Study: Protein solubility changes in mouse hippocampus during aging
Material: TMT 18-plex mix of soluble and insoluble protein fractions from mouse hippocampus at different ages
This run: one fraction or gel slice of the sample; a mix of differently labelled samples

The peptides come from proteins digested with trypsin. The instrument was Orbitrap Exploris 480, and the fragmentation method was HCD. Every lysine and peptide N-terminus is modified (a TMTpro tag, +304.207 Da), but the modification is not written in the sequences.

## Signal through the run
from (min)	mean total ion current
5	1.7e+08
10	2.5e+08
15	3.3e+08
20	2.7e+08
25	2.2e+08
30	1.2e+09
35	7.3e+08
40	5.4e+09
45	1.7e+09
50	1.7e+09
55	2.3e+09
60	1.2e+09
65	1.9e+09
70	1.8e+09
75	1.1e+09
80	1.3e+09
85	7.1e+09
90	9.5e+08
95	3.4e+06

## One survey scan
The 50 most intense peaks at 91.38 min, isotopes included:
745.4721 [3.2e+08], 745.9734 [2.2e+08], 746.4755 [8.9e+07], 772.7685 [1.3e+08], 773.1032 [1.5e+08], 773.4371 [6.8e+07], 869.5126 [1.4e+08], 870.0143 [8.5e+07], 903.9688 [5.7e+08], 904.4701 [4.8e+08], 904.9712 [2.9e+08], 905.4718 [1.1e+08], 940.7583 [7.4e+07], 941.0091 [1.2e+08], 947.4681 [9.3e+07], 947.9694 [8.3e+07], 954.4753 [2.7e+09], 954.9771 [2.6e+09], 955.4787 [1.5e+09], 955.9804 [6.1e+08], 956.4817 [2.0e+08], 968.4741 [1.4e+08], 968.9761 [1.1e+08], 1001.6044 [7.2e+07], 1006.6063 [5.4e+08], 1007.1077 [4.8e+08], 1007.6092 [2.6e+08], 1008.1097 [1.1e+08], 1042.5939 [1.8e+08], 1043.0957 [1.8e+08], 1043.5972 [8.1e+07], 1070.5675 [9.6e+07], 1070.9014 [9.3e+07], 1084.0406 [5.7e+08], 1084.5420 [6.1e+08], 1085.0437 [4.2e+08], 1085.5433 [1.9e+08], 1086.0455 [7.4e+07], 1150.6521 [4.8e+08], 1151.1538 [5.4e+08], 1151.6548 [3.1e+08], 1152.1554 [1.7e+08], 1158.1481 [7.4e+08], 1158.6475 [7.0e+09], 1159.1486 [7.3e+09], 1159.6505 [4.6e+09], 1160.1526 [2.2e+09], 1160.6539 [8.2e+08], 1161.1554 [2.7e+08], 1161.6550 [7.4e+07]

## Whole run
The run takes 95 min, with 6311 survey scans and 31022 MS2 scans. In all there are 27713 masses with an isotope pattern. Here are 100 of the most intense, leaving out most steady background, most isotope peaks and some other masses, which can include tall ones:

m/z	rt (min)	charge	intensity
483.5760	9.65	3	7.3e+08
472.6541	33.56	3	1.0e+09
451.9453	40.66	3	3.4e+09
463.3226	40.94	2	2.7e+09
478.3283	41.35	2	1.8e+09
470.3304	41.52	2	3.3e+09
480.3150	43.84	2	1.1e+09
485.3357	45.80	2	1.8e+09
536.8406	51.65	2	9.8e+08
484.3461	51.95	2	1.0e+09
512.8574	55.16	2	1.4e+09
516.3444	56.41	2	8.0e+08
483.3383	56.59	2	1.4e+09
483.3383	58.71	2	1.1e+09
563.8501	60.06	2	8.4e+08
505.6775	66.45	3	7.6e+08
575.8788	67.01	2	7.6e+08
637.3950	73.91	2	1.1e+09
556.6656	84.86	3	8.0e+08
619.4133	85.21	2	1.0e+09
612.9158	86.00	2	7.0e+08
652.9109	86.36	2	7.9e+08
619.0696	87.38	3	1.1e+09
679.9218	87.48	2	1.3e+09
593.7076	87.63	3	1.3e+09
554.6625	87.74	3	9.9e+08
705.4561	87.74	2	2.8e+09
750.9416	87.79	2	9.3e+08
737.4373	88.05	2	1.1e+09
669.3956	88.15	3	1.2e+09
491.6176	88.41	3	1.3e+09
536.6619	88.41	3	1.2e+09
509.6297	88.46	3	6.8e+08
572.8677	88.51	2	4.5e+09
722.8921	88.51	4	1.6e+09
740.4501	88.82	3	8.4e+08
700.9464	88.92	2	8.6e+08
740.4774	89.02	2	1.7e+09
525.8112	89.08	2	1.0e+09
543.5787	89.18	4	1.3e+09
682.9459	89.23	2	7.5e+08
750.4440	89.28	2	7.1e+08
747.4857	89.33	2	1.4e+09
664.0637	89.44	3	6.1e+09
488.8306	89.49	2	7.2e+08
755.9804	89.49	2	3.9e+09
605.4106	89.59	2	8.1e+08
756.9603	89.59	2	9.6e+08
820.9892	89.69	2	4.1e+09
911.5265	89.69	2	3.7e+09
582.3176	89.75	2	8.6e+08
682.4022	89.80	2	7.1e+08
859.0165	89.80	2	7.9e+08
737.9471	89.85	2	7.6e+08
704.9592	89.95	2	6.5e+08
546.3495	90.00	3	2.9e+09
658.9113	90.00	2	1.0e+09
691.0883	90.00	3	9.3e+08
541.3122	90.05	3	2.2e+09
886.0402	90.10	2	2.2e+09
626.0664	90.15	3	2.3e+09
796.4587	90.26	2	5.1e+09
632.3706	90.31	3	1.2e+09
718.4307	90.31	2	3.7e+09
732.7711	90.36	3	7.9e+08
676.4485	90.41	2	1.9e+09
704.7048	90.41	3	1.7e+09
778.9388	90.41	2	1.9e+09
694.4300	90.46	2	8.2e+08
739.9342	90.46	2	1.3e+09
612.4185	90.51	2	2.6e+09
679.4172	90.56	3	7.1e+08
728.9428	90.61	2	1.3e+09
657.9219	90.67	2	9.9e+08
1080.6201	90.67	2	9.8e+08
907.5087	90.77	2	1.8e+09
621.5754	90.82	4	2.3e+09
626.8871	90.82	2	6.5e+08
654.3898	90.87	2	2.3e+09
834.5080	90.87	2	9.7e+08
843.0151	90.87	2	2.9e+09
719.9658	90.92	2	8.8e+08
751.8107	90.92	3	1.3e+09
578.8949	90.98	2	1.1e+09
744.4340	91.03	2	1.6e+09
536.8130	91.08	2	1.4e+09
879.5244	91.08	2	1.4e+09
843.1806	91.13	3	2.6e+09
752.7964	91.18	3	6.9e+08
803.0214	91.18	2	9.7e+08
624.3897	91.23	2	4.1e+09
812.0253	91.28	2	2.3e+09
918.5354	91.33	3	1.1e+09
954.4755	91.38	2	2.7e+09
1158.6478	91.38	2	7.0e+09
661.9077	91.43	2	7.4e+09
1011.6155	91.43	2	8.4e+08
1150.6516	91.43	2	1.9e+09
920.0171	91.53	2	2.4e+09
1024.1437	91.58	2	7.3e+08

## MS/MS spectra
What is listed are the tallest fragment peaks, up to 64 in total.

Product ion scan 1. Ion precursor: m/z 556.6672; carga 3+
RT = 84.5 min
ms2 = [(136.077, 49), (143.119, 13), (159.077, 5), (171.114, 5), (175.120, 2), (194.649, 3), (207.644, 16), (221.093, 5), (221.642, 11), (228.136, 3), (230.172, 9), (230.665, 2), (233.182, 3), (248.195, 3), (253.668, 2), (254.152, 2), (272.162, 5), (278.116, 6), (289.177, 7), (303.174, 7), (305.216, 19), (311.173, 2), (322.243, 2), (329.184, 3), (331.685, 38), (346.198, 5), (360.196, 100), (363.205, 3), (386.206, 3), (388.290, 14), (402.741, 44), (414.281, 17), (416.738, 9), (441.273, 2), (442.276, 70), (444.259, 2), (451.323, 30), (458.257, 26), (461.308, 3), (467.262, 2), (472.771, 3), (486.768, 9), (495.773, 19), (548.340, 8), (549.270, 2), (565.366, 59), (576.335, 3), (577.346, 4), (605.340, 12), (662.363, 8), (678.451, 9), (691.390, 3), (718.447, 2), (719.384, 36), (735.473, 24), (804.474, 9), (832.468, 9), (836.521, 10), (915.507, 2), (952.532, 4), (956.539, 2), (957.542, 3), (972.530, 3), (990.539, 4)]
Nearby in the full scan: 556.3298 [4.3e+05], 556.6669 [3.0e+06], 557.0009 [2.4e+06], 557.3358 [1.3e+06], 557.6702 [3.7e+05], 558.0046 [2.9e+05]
Peak labels: 136.08: Y immonium | 143.12: internal GL-CO | 159.08: internal TG | 171.11: internal GL | 221.09: internal YG | 221.64: b1^2 | 228.14: internal LN | 254.15: internal GLT-H2O | 272.16: internal GLT | 278.12: internal YGG | 303.17: b2^2 | 305.22: whole tag | 329.18: internal GGLT | 331.69: b3^2 | 360.20: b4^2 | 386.21: internal TGLN | 414.28: a1 | 416.74: b5^2 | 442.28: b1 | 451.32: y1 | 458.26: b6-H2O^2 | 467.26: b6^2 | 486.77: b7-H2O^2 | 495.77: b7^2 | 548.34: y2-NH3 | 565.37: y2 | 577.35: a2 | 605.34: b2 | 662.36: b3 | 678.45: y3 | 691.39: a4 | 718.45: y4-NH3 | 719.38: b4 | 735.47: y4 | 804.47: a5 | 832.47: b5 | 836.52: y5 | 915.51: b6-H2O | 972.53: b7-H2O | 990.54: b7
Best match: HYGGLTGLNK
Assignment confidence: 0.99
Protein: Phosphoglycerate mutase 2 (Pgam2, O70250) (or a close relative)

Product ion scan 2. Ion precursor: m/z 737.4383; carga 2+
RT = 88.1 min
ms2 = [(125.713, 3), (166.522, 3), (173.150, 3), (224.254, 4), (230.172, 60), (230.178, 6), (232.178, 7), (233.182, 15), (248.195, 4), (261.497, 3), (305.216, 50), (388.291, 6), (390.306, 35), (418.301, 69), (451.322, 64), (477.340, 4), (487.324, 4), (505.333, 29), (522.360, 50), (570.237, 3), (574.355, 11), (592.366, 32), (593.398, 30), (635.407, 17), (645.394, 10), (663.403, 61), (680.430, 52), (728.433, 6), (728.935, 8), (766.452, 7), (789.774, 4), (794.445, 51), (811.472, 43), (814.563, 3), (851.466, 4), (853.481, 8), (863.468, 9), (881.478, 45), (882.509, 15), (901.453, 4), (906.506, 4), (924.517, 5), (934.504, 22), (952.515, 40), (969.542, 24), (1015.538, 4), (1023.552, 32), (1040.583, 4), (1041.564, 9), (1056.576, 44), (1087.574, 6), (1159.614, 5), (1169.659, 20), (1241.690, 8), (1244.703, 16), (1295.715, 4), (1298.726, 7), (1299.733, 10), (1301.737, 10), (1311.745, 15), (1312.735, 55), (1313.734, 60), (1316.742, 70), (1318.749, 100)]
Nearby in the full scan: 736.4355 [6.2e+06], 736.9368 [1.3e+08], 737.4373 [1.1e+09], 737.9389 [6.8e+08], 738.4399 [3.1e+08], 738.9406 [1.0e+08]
Peak labels: 305.22: whole tag | 390.31: a1 | 418.30: b1 | 451.32: y1 | 477.34: a2 | 487.32: b2-H2O | 505.33: b2 | 522.36: y2 | 574.36: b3-H2O | 592.37: b3 | 593.40: y3 | 635.41: a4 | 645.39: b4-H2O | 663.40: b4 | 680.43: y4 | 728.43: prec-H2O^2 | 728.94: prec-H2O^2 M+1 | 766.45: a5 | 794.45: b5 | 811.47: y5 | 853.48: a6 | 863.47: b6-H2O | 881.48: b6 | 882.51: y6 | 924.52: a7 | 934.50: b7-H2O | 952.52: b7 | 969.54: y7 | 1023.55: b8 | 1056.58: y8
Best match: LSSAMSAAK
Assignment confidence: 0.99
Protein: Malate dehydrogenase, cytoplasmic (Mdh1, P14152)

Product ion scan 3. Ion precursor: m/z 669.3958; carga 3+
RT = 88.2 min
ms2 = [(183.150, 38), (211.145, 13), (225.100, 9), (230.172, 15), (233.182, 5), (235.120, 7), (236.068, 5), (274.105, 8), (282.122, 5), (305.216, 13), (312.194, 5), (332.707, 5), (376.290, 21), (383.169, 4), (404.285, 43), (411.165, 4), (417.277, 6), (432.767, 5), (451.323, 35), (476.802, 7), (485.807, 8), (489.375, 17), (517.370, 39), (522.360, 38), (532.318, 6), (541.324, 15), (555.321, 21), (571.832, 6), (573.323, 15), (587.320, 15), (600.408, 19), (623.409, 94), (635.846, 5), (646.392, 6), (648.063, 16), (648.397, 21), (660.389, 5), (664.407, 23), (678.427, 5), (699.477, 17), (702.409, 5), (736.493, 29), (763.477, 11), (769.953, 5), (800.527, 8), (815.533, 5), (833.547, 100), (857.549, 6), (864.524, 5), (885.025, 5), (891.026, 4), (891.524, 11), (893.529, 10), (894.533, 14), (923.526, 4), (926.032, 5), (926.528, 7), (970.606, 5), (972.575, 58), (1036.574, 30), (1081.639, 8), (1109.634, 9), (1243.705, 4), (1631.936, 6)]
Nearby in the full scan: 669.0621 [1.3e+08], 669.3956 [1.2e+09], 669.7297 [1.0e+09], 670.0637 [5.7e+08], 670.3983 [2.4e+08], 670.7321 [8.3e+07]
Peak labels: 183.15: internal PI-CO | 211.15: internal PI | 235.12: internal HP | 274.11: internal TGD | 305.22: whole tag | 312.19: internal PIT | 376.29: a1 | 404.29: b1 | 411.17: internal TGDH | 417.28: y5^2 | 451.32: y1 | 476.80: y6-H2O^2 | 485.81: y6^2 | 489.38: a2 | 517.37: b2 | 522.36: y2 | 571.83: y8^2 | 587.32: b8^2 | 600.41: b3-CH4SO | 623.41: y3 | 635.85: b9^2 | 646.39: b3-H2O | 648.06: prec-CH4SO^3 | 648.40: prec-CH4SO^3 M+1 | 664.41: b3 | 699.48: b4-CH4SO | 736.49: y4 | 763.48: b4 | 800.53: b5-CH4SO | 815.53: y5-H2O | 833.55: y5 | 857.55: b6-CH4SO | 864.52: b5 | 970.61: y6 | 972.58: b7-CH4SO | 1036.57: b7 | 1109.63: b8-CH4SO | 1243.71: y9
Best match: VIM[+15.9949]VTGDHPITAK
Assignment confidence: 0.99
Protein: Sodium/potassium-transporting ATPase subunit alpha-3 (Atp1a3, Q6PIC6) (or a close relative)

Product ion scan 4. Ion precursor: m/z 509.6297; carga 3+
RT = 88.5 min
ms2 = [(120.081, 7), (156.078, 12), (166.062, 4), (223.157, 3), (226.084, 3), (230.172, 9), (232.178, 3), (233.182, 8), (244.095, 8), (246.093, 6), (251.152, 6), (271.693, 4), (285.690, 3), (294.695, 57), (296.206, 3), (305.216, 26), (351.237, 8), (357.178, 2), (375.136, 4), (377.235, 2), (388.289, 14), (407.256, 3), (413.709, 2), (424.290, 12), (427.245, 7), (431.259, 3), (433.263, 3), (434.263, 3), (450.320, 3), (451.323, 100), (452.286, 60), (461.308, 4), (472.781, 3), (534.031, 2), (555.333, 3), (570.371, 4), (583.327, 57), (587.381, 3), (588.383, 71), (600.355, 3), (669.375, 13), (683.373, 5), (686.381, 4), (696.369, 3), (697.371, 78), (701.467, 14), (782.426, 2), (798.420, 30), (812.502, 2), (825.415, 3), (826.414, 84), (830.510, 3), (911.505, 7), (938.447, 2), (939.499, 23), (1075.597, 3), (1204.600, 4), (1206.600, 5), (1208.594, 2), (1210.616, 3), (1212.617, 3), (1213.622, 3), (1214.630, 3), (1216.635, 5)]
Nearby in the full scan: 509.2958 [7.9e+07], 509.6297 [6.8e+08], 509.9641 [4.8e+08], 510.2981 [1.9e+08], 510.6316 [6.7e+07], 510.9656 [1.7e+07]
Peak labels: 120.08: F immonium | 223.16: internal LH-CO | 226.08: internal NE-H2O | 244.10: internal NE | 246.09: internal MN | 251.15: internal LH | 294.70: y2^2 | 305.22: whole tag | 351.24: y3^2 | 357.18: internal NEL | 375.14: internal MNE | 424.29: a1 | 451.32: y1 | 452.29: b1 | 472.78: y5^2 | 555.33: a2 | 570.37: y2-H2O | 583.33: b2 | 588.38: y2 | 669.38: a3 | 697.37: b3 | 701.47: y3 | 798.42: a4 | 812.50: y4-H2O | 826.41: b4 | 830.51: y4 | 911.51: a5 | 939.50: b5 | 1075.60: y6
Best match: FMNELHK
Assignment confidence: 0.99
Protein: Synaptotagmin-1 (Syt1, P46096)

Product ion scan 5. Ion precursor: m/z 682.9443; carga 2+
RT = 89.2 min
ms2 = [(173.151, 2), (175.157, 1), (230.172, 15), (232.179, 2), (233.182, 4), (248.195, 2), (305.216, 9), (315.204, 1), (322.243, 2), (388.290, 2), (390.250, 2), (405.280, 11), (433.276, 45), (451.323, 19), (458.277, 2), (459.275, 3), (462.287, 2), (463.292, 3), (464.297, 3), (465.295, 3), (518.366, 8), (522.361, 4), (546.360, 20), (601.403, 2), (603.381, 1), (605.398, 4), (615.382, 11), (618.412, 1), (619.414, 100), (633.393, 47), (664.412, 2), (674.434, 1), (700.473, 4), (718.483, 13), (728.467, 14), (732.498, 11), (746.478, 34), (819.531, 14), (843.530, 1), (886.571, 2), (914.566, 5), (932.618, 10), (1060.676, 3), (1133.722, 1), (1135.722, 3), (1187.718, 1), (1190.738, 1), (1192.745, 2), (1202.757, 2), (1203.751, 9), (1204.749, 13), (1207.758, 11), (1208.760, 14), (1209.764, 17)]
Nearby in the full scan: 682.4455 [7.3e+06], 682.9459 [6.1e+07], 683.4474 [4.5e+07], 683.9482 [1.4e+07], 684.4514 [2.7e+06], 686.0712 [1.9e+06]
Peak labels: 305.22: whole tag | 405.28: a1 | 433.28: b1 | 451.32: y1 | 518.37: a2 | 522.36: y2 | 546.36: b2 | 601.40: y3-H2O | 605.40: a3 | 615.38: b3-H2O | 619.41: y3 | 633.39: b3 | 674.43: prec-NH3^2 | 718.48: a4 | 728.47: b4-H2O | 732.50: y4 | 746.48: b4 | 819.53: y5 | 843.53: b5 | 886.57: a6 | 914.57: b6 | 932.62: y6
Best match: QISLPAK
Assignment confidence: 0.99
Protein: Mitochondrial glutamate carrier 1 (Slc25a22, Q9D6M3)

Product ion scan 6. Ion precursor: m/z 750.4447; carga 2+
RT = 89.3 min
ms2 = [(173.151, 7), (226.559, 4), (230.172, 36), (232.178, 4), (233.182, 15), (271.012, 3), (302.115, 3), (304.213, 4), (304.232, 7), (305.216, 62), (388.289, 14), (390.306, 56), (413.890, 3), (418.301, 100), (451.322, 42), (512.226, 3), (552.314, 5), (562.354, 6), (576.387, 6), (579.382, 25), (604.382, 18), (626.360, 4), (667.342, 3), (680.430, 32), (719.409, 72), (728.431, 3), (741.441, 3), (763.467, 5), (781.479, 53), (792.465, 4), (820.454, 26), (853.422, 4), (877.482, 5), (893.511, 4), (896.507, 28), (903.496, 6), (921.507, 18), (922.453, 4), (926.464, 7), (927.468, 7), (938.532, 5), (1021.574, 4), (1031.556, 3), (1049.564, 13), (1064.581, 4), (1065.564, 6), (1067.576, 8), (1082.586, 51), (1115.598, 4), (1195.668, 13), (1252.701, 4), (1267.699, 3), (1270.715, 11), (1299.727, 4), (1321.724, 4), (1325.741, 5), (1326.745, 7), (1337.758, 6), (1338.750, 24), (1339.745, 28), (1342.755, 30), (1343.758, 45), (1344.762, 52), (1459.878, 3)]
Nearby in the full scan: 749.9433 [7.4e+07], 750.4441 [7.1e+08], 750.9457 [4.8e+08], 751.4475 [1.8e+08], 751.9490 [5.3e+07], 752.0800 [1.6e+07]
Peak labels: 302.12: internal WD | 305.22: whole tag | 390.31: a1 | 418.30: b1 | 451.32: y1 | 562.35: y2-NH3 | 576.39: a2 | 579.38: y2 | 604.38: b2 | 680.43: y3 | 719.41: b3 | 741.44: prec-H2O^2 | 763.47: y4-H2O | 781.48: y4 | 792.47: a4 | 820.45: b4 | 893.51: a5 | 896.51: y5 | 903.50: b5-H2O | 921.51: b5 | 1021.57: a6 | 1031.56: b6-H2O | 1049.56: b6 | 1064.58: y6-H2O | 1065.56: y6-NH3 | 1082.59: y6
Best match: IWDTTQK
Assignment confidence: 0.99
Protein: WD repeat-containing protein 1 (Wdr1, O88342)

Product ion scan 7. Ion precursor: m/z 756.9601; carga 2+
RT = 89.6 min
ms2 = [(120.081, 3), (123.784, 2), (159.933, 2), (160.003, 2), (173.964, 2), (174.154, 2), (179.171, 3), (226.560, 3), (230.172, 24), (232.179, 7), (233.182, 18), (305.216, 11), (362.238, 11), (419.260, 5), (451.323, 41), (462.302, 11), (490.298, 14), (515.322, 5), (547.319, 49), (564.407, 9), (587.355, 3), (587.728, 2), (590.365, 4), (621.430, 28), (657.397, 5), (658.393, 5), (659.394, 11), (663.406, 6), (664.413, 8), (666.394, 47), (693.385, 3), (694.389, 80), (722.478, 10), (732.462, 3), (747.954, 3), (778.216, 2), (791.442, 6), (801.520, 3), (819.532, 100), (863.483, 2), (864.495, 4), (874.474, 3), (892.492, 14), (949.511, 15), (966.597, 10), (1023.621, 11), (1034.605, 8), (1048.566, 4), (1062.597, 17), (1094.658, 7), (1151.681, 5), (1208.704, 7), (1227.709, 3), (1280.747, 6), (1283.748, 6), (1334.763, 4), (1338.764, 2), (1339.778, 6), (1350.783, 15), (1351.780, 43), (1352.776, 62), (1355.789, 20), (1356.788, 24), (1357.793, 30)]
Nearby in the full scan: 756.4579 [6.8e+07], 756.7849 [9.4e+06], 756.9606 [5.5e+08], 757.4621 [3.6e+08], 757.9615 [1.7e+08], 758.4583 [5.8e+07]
Peak labels: 120.08: F immonium | 305.22: whole tag | 362.24: b1 | 419.26: b2 | 451.32: y1 | 462.30: a3 | 490.30: b3 | 547.32: b4 | 564.41: y2 | 621.43: y3 | 666.39: a5 | 694.39: b5 | 722.48: y4 | 747.95: prec-H2O^2 | 791.44: b6 | 801.52: y5-H2O | 819.53: y5 | 864.50: a7 | 874.47: b7-H2O | 892.49: b7 | 949.51: b8 | 966.60: y6 | 1023.62: y7 | 1034.61: a9 | 1062.60: b9 | 1094.66: y8 | 1151.68: y9
Best match: GGAGFPTGLK
Assignment confidence: 0.99
Protein: NADH dehydrogenase [ubiquinone] flavoprotein 1, mitochondrial (Ndufv1, Q91YT0)

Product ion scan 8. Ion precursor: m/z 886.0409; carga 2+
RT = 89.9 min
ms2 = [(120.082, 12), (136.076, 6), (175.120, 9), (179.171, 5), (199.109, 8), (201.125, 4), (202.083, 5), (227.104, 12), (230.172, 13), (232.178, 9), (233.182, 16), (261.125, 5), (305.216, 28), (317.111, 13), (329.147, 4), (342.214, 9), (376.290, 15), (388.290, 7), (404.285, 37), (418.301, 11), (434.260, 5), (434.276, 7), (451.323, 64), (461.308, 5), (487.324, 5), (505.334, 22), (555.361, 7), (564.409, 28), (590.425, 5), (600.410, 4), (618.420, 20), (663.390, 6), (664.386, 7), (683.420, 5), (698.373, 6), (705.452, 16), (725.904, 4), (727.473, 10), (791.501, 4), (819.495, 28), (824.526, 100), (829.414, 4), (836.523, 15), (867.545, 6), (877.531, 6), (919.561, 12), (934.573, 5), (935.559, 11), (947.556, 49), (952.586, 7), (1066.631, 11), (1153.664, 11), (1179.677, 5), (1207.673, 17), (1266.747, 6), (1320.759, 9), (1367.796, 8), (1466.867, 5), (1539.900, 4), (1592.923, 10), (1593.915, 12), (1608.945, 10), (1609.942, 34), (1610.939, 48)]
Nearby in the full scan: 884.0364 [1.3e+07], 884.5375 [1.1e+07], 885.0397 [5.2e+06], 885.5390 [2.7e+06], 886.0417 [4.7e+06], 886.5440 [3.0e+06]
Peak labels: 136.08: Y immonium | 201.13: internal LS | 202.08: internal SN | 261.13: internal PY | 305.22: whole tag | 376.29: a1 | 404.29: b1 | 451.32: y1 | 487.32: b2-H2O | 505.33: b2 | 564.41: y2 | 590.43: a3 | 600.41: b3-H2O | 618.42: b3 | 705.45: b4 | 727.47: y3 | 791.50: a5 | 819.50: b5 | 824.53: y4 | 877.53: prec-NH3^2 | 919.56: a6 | 935.56: y5-NH3 | 947.56: b6 | 952.59: y5 | 1066.63: y6 | 1153.66: y7 | 1179.68: a8 | 1207.67: b8 | 1266.75: y8 | 1320.76: b9 | 1367.80: y9
Best match: VTLSNQPYIK
Assignment confidence: 0.99
Protein: Thy-1 membrane glycoprotein (Thy1, P01831)

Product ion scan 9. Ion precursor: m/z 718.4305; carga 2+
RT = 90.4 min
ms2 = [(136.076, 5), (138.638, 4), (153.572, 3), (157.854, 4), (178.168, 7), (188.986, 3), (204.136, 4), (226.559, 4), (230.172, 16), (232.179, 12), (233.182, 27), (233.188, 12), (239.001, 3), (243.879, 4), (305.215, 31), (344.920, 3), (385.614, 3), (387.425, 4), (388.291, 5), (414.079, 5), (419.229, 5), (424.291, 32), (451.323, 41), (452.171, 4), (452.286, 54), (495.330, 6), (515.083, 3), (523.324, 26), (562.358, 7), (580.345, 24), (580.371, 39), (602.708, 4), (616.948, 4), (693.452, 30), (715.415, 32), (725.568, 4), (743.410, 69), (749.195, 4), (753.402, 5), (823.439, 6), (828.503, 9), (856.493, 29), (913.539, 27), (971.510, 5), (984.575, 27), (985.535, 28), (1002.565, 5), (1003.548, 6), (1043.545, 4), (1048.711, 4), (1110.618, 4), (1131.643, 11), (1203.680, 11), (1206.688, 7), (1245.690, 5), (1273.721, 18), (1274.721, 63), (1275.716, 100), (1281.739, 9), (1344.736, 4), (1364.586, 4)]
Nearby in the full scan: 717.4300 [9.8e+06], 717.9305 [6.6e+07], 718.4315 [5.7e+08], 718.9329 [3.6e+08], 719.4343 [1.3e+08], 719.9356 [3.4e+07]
Peak labels: 136.08: Y immonium | 305.22: whole tag | 424.29: a1 | 451.32: y1 | 452.29: b1 | 495.33: a2 | 523.32: b2 | 562.36: y2-H2O | 580.35: b3 | 580.37: y2 | 693.45: y3 | 715.42: a4 | 743.41: b4 | 828.50: a5 | 856.49: b5 | 913.54: y5 | 984.58: y6 | 985.54: b6
Best match: FAGYIEK
Assignment confidence: 0.98
Protein: Neurofilament medium polypeptide (Nefm, P08553)

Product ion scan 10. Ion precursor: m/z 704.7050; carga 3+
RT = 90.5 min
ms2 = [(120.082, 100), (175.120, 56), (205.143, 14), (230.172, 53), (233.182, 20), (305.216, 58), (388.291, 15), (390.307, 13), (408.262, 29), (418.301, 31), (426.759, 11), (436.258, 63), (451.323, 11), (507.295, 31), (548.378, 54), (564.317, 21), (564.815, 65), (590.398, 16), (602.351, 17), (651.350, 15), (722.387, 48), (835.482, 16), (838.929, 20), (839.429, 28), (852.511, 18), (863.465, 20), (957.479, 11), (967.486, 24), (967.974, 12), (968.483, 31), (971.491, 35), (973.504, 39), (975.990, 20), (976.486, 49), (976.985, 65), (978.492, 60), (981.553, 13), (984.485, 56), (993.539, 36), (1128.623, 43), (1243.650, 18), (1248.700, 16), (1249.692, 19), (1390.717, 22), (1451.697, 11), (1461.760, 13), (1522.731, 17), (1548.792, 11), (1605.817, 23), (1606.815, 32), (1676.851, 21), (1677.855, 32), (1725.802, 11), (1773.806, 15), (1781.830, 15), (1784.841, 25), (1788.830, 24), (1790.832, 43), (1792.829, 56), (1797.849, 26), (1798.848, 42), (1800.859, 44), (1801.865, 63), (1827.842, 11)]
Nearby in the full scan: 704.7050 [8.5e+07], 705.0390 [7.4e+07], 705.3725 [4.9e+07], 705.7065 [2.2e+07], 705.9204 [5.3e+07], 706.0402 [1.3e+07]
Peak labels: 120.08: F immonium | 175.12: y1 | 305.22: whole tag | 408.26: a1 | 426.76: y4^2 | 436.26: b1 | 507.30: b2 | 564.32: b3 | 564.82: y6^2 | 590.40: y2-NH3 | 651.35: b4 | 722.39: b5 | 835.48: y4-NH3 | 838.93: y12^2 | 839.43: y12^2 M+1 | 852.51: y4 | 981.55: y5 | 984.49: b7 | 1128.62: y6 | 1243.65: y7 | 1390.72: y8 | 1461.76: y9 | 1548.79: y10 | 1605.82: y11 | 1606.82: y11 M+1 | 1676.85: y12 | 1677.86: y12 M+1
Best match: MAGSAFDFENMKR
Assignment confidence: 0.99
Protein: Rab GDP dissociation inhibitor alpha (Gdi1, P50396)

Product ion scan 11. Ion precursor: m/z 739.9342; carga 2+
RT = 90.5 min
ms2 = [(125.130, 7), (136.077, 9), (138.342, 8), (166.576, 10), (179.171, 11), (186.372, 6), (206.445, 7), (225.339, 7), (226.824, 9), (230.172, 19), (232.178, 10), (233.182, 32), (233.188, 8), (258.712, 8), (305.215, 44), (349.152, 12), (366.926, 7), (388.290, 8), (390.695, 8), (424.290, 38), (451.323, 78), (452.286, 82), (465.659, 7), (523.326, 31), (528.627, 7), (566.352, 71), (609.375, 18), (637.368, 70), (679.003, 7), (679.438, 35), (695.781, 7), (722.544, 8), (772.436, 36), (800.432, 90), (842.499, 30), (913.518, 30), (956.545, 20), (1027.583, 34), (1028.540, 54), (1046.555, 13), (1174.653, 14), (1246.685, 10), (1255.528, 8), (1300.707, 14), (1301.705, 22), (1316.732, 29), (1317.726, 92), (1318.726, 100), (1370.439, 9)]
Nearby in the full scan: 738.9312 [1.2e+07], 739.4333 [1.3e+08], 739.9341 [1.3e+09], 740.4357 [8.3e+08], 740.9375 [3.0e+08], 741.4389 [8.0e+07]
Peak labels: 136.08: Y immonium | 305.22: whole tag | 349.15: internal ANY | 424.29: a1 | 451.32: y1 | 452.29: b1 | 523.33: b2 | 566.35: y2 | 609.38: a3 | 637.37: b3 | 679.44: y3 | 772.44: a4 | 800.43: b4 | 842.50: y4 | 913.52: b5 | 956.55: y5 | 1027.58: y6 | 1028.54: b6
Best match: FANYIDK
Assignment confidence: 0.99
Protein: Vimentin (Vim, P20152)

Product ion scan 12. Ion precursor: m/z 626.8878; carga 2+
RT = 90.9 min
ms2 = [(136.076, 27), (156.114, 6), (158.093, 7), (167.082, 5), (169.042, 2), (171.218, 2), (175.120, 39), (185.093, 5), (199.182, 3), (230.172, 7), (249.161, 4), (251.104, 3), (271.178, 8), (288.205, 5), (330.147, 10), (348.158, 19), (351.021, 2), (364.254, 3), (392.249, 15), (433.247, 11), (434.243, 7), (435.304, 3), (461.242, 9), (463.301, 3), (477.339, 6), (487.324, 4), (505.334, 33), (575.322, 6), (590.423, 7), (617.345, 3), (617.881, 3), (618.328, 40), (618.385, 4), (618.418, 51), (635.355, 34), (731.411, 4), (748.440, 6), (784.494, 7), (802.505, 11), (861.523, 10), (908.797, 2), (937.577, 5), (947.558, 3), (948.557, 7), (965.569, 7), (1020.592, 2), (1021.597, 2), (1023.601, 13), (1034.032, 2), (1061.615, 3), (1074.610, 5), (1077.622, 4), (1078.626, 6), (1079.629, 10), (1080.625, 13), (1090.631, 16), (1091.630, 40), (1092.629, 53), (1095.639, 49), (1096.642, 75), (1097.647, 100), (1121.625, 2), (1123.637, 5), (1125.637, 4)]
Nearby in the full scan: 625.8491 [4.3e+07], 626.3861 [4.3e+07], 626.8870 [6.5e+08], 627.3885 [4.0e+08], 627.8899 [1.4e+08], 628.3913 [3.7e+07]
Peak labels: 136.08: Y immonium | 158.09: y1-NH3 | 175.12: y1 | 271.18: y2-NH3 | 288.21: y2 | 330.15: internal PSY-H2O | 348.16: internal PSY | 364.25: a1 | 392.25: b1 | 434.24: y3-NH3 | 461.24: internal IPSY | 477.34: a2 | 487.32: b2-H2O | 505.33: b2 | 590.42: a3 | 617.35: y5-H2O | 617.88: prec-H2O^2 | 618.33: y5-NH3 | 618.39: prec-H2O^2 M+1 | 618.42: b3 | 635.36: y5 | 731.41: y6-NH3 | 748.44: y6 | 784.49: b5-H2O | 802.51: b5 | 861.52: y7 | 937.58: a6 | 947.56: b6-H2O | 965.57: b6
Best match: SLIPSYIR
Assignment confidence: 0.99
Protein: Ras-related protein Rab-6A (Rab6a, P35279) (or a close relative)

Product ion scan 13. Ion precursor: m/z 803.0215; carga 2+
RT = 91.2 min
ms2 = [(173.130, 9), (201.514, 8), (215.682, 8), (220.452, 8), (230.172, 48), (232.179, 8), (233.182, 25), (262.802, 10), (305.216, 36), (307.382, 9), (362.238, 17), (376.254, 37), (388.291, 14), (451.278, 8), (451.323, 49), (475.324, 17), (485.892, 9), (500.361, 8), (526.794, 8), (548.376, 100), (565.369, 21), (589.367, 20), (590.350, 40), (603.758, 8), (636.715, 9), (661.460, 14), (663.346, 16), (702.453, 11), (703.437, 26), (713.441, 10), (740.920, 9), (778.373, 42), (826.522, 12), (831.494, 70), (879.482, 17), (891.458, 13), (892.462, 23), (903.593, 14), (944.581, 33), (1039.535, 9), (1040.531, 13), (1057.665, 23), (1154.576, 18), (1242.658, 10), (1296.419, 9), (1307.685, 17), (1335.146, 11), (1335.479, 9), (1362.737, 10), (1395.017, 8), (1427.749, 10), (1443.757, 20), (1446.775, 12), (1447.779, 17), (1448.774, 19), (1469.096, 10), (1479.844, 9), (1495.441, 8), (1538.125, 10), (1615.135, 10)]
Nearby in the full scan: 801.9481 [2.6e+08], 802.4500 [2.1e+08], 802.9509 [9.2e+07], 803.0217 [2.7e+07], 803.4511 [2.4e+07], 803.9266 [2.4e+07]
Peak labels: 305.22: whole tag | 376.25: b1 | 451.32: y1 | 475.32: b2 | 548.38: y2 | 590.35: b3 | 661.46: y3 | 703.44: b4 | 831.49: b5 | 944.58: b6 | 1057.67: b7
Best match: AVDLQILPK
Assignment confidence: 0.99
Protein: Large ribosomal subunit protein eL6 (Rpl6, P47911)

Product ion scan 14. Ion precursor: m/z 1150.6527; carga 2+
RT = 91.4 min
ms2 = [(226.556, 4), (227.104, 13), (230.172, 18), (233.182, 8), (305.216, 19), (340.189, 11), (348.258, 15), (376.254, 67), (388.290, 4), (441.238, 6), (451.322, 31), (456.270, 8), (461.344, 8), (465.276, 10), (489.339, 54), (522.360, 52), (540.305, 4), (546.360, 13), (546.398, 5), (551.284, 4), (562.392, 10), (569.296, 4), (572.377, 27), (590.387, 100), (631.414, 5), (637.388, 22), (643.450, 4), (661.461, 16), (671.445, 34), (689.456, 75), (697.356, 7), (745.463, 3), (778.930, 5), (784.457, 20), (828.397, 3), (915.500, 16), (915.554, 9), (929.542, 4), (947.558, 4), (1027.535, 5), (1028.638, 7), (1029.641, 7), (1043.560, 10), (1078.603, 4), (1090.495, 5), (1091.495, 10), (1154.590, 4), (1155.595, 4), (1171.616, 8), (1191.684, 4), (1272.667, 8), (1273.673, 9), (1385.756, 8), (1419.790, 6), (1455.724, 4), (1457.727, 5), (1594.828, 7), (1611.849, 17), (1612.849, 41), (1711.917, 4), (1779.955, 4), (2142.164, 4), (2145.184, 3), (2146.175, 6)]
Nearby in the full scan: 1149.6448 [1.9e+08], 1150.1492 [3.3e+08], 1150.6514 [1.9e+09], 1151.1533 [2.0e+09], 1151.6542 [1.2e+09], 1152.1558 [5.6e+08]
Peak labels: 227.10: internal PE | 305.22: whole tag | 340.19: internal PEL | 348.26: a1 | 376.25: b1 | 441.24: internal PELT | 451.32: y1 | 461.34: a2 | 489.34: b2 | 522.36: y2 | 562.39: a3 | 569.30: internal PELTQ | 572.38: b3-H2O | 590.39: b3 | 637.39: y3 | 661.46: a4 | 671.45: b4-H2O | 689.46: b4 | 697.36: internal PELTQQ | 784.46: y4 | 915.50: y5 | 915.55: b6 | 1028.64: b7 | 1029.64: b7 M+1 | 1043.56: y6 | 1154.59: y7-NH3 | 1155.60: y7-NH3 M+1 | 1171.62: y7 | 1272.67: y8 | 1273.67: y8 M+1 | 1385.76: y9 | 1594.83: y11-NH3 | 1611.85: y11
Best match: ALTVPELTQQMFDAK
Assignment confidence: 0.99
Protein: Tubulin beta-6 chain (Tubb6, Q922F4) (or a close relative)

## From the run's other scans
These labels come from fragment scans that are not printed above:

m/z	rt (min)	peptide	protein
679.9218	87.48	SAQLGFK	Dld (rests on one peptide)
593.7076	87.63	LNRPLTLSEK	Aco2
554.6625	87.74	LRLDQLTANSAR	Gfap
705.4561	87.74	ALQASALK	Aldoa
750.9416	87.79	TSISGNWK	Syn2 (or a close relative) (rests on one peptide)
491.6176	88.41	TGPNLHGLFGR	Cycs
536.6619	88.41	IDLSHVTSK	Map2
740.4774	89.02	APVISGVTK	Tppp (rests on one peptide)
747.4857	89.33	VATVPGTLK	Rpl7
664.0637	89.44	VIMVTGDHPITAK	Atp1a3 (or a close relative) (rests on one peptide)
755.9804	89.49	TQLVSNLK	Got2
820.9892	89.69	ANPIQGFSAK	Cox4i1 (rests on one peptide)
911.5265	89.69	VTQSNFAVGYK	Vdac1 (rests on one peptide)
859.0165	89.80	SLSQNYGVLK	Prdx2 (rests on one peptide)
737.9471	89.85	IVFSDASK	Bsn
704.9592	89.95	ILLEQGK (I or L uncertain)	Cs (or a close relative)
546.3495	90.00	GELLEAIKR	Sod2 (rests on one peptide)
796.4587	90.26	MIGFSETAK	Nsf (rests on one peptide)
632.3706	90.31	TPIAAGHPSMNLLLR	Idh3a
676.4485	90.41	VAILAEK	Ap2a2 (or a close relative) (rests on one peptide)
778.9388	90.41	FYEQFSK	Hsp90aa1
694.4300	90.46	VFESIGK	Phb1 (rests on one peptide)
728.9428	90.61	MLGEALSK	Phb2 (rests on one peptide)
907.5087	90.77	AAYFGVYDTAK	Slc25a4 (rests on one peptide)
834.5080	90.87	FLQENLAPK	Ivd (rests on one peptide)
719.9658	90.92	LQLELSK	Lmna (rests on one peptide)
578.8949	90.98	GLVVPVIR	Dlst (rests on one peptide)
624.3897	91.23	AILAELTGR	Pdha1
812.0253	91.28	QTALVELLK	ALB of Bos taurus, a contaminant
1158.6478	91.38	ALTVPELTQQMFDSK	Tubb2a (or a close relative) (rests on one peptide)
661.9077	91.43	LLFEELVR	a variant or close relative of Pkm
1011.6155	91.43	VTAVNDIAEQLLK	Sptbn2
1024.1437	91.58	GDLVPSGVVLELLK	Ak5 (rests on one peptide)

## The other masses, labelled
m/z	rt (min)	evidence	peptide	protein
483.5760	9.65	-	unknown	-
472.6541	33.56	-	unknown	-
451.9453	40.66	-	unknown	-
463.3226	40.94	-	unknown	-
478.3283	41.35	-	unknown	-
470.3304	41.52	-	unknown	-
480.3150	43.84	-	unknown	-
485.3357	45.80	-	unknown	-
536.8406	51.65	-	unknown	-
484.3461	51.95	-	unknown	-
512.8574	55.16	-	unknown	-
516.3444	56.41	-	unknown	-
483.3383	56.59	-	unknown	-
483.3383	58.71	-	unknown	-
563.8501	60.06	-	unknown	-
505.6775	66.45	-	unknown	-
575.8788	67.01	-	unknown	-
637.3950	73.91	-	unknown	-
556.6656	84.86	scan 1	HYGGLTGLNK	Pgam2 (or a close relative)
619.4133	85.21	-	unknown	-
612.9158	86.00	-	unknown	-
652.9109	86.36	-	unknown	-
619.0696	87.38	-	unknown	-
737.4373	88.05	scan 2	LSSAMSAAK	Mdh1
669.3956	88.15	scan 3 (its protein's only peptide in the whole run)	VIM[+15.9949]VTGDHPITAK	Atp1a3 (or a close relative) (rests on one peptide)
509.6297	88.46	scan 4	FMNELHK	Syt1
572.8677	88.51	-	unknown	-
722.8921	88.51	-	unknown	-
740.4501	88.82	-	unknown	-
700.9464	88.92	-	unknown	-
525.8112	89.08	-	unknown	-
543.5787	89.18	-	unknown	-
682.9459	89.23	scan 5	QISLPAK	Slc25a22
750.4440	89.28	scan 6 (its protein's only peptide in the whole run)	IWDTTQK	Wdr1 (rests on one peptide)
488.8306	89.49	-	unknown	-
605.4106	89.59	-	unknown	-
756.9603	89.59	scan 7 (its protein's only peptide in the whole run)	GGAGFPTGLK	Ndufv1 (rests on one peptide)
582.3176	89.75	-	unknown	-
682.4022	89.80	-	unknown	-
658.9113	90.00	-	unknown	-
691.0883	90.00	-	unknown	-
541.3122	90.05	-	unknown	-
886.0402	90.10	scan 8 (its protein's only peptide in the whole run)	VTLSNQPYIK	Thy1 (rests on one peptide)
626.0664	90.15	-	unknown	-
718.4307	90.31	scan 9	FAGYIEK	Nefm
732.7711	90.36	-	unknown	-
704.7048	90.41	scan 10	MAGSAFDFENMKR	Gdi1
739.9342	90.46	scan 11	FANYIDK	Vim
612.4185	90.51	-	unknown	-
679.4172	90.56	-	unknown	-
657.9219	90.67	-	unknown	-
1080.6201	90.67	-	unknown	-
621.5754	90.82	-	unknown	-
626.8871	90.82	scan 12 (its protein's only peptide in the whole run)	SLIPSYIR	Rab6a (or a close relative) (rests on one peptide)
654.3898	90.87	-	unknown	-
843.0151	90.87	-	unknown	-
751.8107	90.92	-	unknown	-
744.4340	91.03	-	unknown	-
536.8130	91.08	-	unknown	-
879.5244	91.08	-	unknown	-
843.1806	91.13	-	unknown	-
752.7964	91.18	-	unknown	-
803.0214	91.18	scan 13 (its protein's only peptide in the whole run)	AVDLQILPK	Rpl6 (rests on one peptide)
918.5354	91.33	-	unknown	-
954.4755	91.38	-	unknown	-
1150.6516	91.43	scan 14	ALTVPELTQQMFDAK	Tubb6 (or a close relative)
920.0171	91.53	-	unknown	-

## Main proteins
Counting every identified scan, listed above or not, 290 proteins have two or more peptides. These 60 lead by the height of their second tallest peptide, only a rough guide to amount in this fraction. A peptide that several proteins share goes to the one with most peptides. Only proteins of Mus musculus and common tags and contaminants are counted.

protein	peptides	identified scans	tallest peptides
Guanine nucleotide-binding protein G(I)/G(S)/G(T) subunit beta-2 (Gnb2, P62880) (or a close relative)	2	13	5.4e+09 6.0e+08
Microtubule-associated protein 1A (Map1a, Q9QYR6)	9	17	5.4e+08 5.2e+08 1.3e+08
Glial fibrillary acidic protein (Gfap, P03995)	2	3	9.9e+08 3.9e+08
Neurofilament medium polypeptide (Nefm, P08553)	6	19	3.7e+09 3.2e+08 3.1e+06
Small ribosomal subunit protein uS17 (Rps11, P62281)	2	2	5.0e+08 3.0e+08
Rab GDP dissociation inhibitor alpha (Gdi1, P50396)	2	5	1.7e+09 1.5e+08
Tubulin beta-6 chain (Tubb6, Q922F4) (or a close relative)	2	2	1.9e+09 1.5e+08
Large ribosomal subunit protein uL30 (Rpl7, P14148)	2	2	1.4e+09 1.4e+08
Cytochrome c oxidase subunit NDUFA4 (Ndufa4, Q62425)	3	11	1.9e+08 1.3e+08 0
Band 4.1-like protein 3 (Epb41l3, Q9WV92)	2	4	3.2e+08 1.3e+08
Alpha-enolase (Eno1, P17182)	2	4	1.5e+08 1.2e+08
Fatty acid synthase (Fasn, P19096)	4	7	1.6e+08 1.0e+08 5.3e+06
Microtubule-associated protein 2 (Map2, P20357)	4	5	1.2e+09 1.0e+08 1.6e+07
Mitochondrial glutamate carrier 1 (Slc25a22, Q9D6M3)	2	19	7.5e+08 9.9e+07
Unconventional myosin-Va (Myo5a, Q99104)	4	4	3.3e+08 9.7e+07 1.5e+06
Protein disulfide-isomerase A3 (Pdia3, P27773)	2	7	3.1e+08 9.3e+07
MICOS complex subunit Mic60 (Immt, Q8CAQ8)	6	34	4.2e+08 9.2e+07 7.8e+07
Adipocyte plasma membrane-associated protein (Apmap, Q9D7N9)	2	2	9.5e+07 9.0e+07
A-type potassium channel modulatory protein DPP6 (Dpp6, Q9Z218)	3	4	8.9e+07 8.8e+07 3.1e+07
L-lactate dehydrogenase B chain (Ldhb, P16125)	2	2	8.8e+08 8.2e+07
Protein piccolo (Pclo, Q9QYX7)	9	18	1.0e+08 7.3e+07 2.9e+07
V-type proton ATPase subunit H (Atp6v1h, Q8BVE3)	2	3	7.6e+07 7.3e+07
Leucine-rich PPR motif-containing protein, mitochondrial (Lrpprc, Q6PB66)	3	4	1.2e+08 7.0e+07 2.2e+06
Oxidation resistance protein 1 (Oxr1, Q4KMM3)	4	11	7.3e+07 6.5e+07 2.1e+07
Importin subunit beta-1 (Kpnb1, P70168)	3	3	3.1e+08 6.3e+07 0
Plasma membrane calcium-transporting ATPase 1 (Atp2b1, G5E829)	3	14	1.9e+08 6.1e+07 5.1e+06
Glyceraldehyde-3-phosphate dehydrogenase (Gapdh, P16858)	2	8	1.6e+09 6.1e+07
Spectrin beta chain, non-erythrocytic 1 (Sptbn1, Q62261)	3	5	3.3e+08 6.1e+07 0
Vimentin (Vim, P20152)	3	3	1.3e+09 5.5e+07 0
IQ motif and SEC7 domain-containing protein 1 (Iqsec1, Q8R0S2)	2	5	2.0e+08 4.8e+07
Creatine kinase B-type (Ckb, Q04447)	2	25	9.4e+07 4.3e+07
Actin-related protein 2 (Actr2, P61161)	3	4	5.6e+08 4.1e+07 3.0e+06
Ribose-phosphate pyrophosphokinase 1 (Prps1, Q9D7G0)	2	4	1.7e+08 4.1e+07
Contactin-associated protein 1 (Cntnap1, O54991)	2	5	1.5e+08 3.7e+07
Catalase (Cat, P24270)	2	3	1.1e+08 3.7e+07
Connector enhancer of kinase suppressor of ras 2 (Cnksr2, Q80YA9)	2	2	4.1e+08 3.5e+07
Neurofilament heavy polypeptide (Nefh, P19246)	4	9	3.7e+08 3.2e+07 2.9e+06
Intercellular adhesion molecule 5 (Icam5, Q60625)	2	5	3.9e+07 3.1e+07
Pregnancy zone protein (Pzp, Q61838)	2	2	1.2e+08 3.1e+07
Calcium-dependent secretion activator 1 (Cadps, Q80TJ1)	3	8	2.7e+08 2.9e+07 1.4e+07
Talin-2 (Tln2, Q71LX4)	4	10	9.1e+07 2.7e+07 1.7e+06
AP-2 complex subunit beta (Ap2b1, Q9DBG3)	3	3	4.8e+07 2.7e+07 3.6e+06
Kinesin-like protein KIF1A (Kif1a, P33173)	2	2	2.8e+07 2.5e+07
Heterochromatin protein 1-binding protein 3 (Hp1bp3, Q3TEA8)	2	4	1.1e+08 2.4e+07
Calcium/calmodulin-dependent protein kinase type II subunit alpha (Camk2a, P11798)	3	32	1.3e+08 2.2e+07 3.6e+06
Isocitrate dehydrogenase [NAD] subunit alpha, mitochondrial (Idh3a, Q9D6R2)	3	8	1.2e+09 2.0e+07 1.4e+07
Aspartate aminotransferase, cytoplasmic (Got1, P05201)	2	4	5.4e+08 2.0e+07
DmX-like protein 2 (Dmxl2, Q8BPN8)	3	9	4.4e+07 1.7e+07 3.4e+06
Microtubule-associated protein 6 (Map6, Q7TSJ2)	3	9	5.0e+07 1.7e+07 4.2e+06
Serine/threonine-protein phosphatase 2A catalytic subunit alpha isoform (Ppp2ca, P63330) (or a close relative)	2	6	6.2e+08 1.7e+07
Capping protein inhibiting regulator of actin like (Cracdl, E9Q3M9)	2	6	3.5e+07 1.7e+07
Small ribosomal subunit protein eS10 (Rps10, P63325)	2	4	2.2e+08 1.6e+07
Transcription factor A, mitochondrial (Tfam, P40630)	2	3	1.6e+08 1.5e+07
Transitional endoplasmic reticulum ATPase (Vcp, Q01853)	2	2	1.1e+08 1.5e+07
Prolyl endopeptidase (Prep, Q9QUR6)	3	12	1.4e+07 1.4e+07 8.9e+06
AP-3 complex subunit beta-2 (Ap3b2, Q9JME5)	4	7	1.1e+08 1.4e+07 5.9e+06
Aminoacyl tRNA synthase complex-interacting multifunctional protein 1 (Aimp1, P31230)	2	2	6.8e+07 1.4e+07
Spectrin alpha chain, non-erythrocytic 1 (Sptan1, P16546)	2	2	2.2e+08 1.4e+07
Phosphoglycerate mutase 2 (Pgam2, O70250) (or a close relative)	3	20	8.0e+08 1.3e+07 3.7e+06
Coronin-1A (Coro1a, O89053)	3	14	3.5e+08 1.3e+07 8.7e+06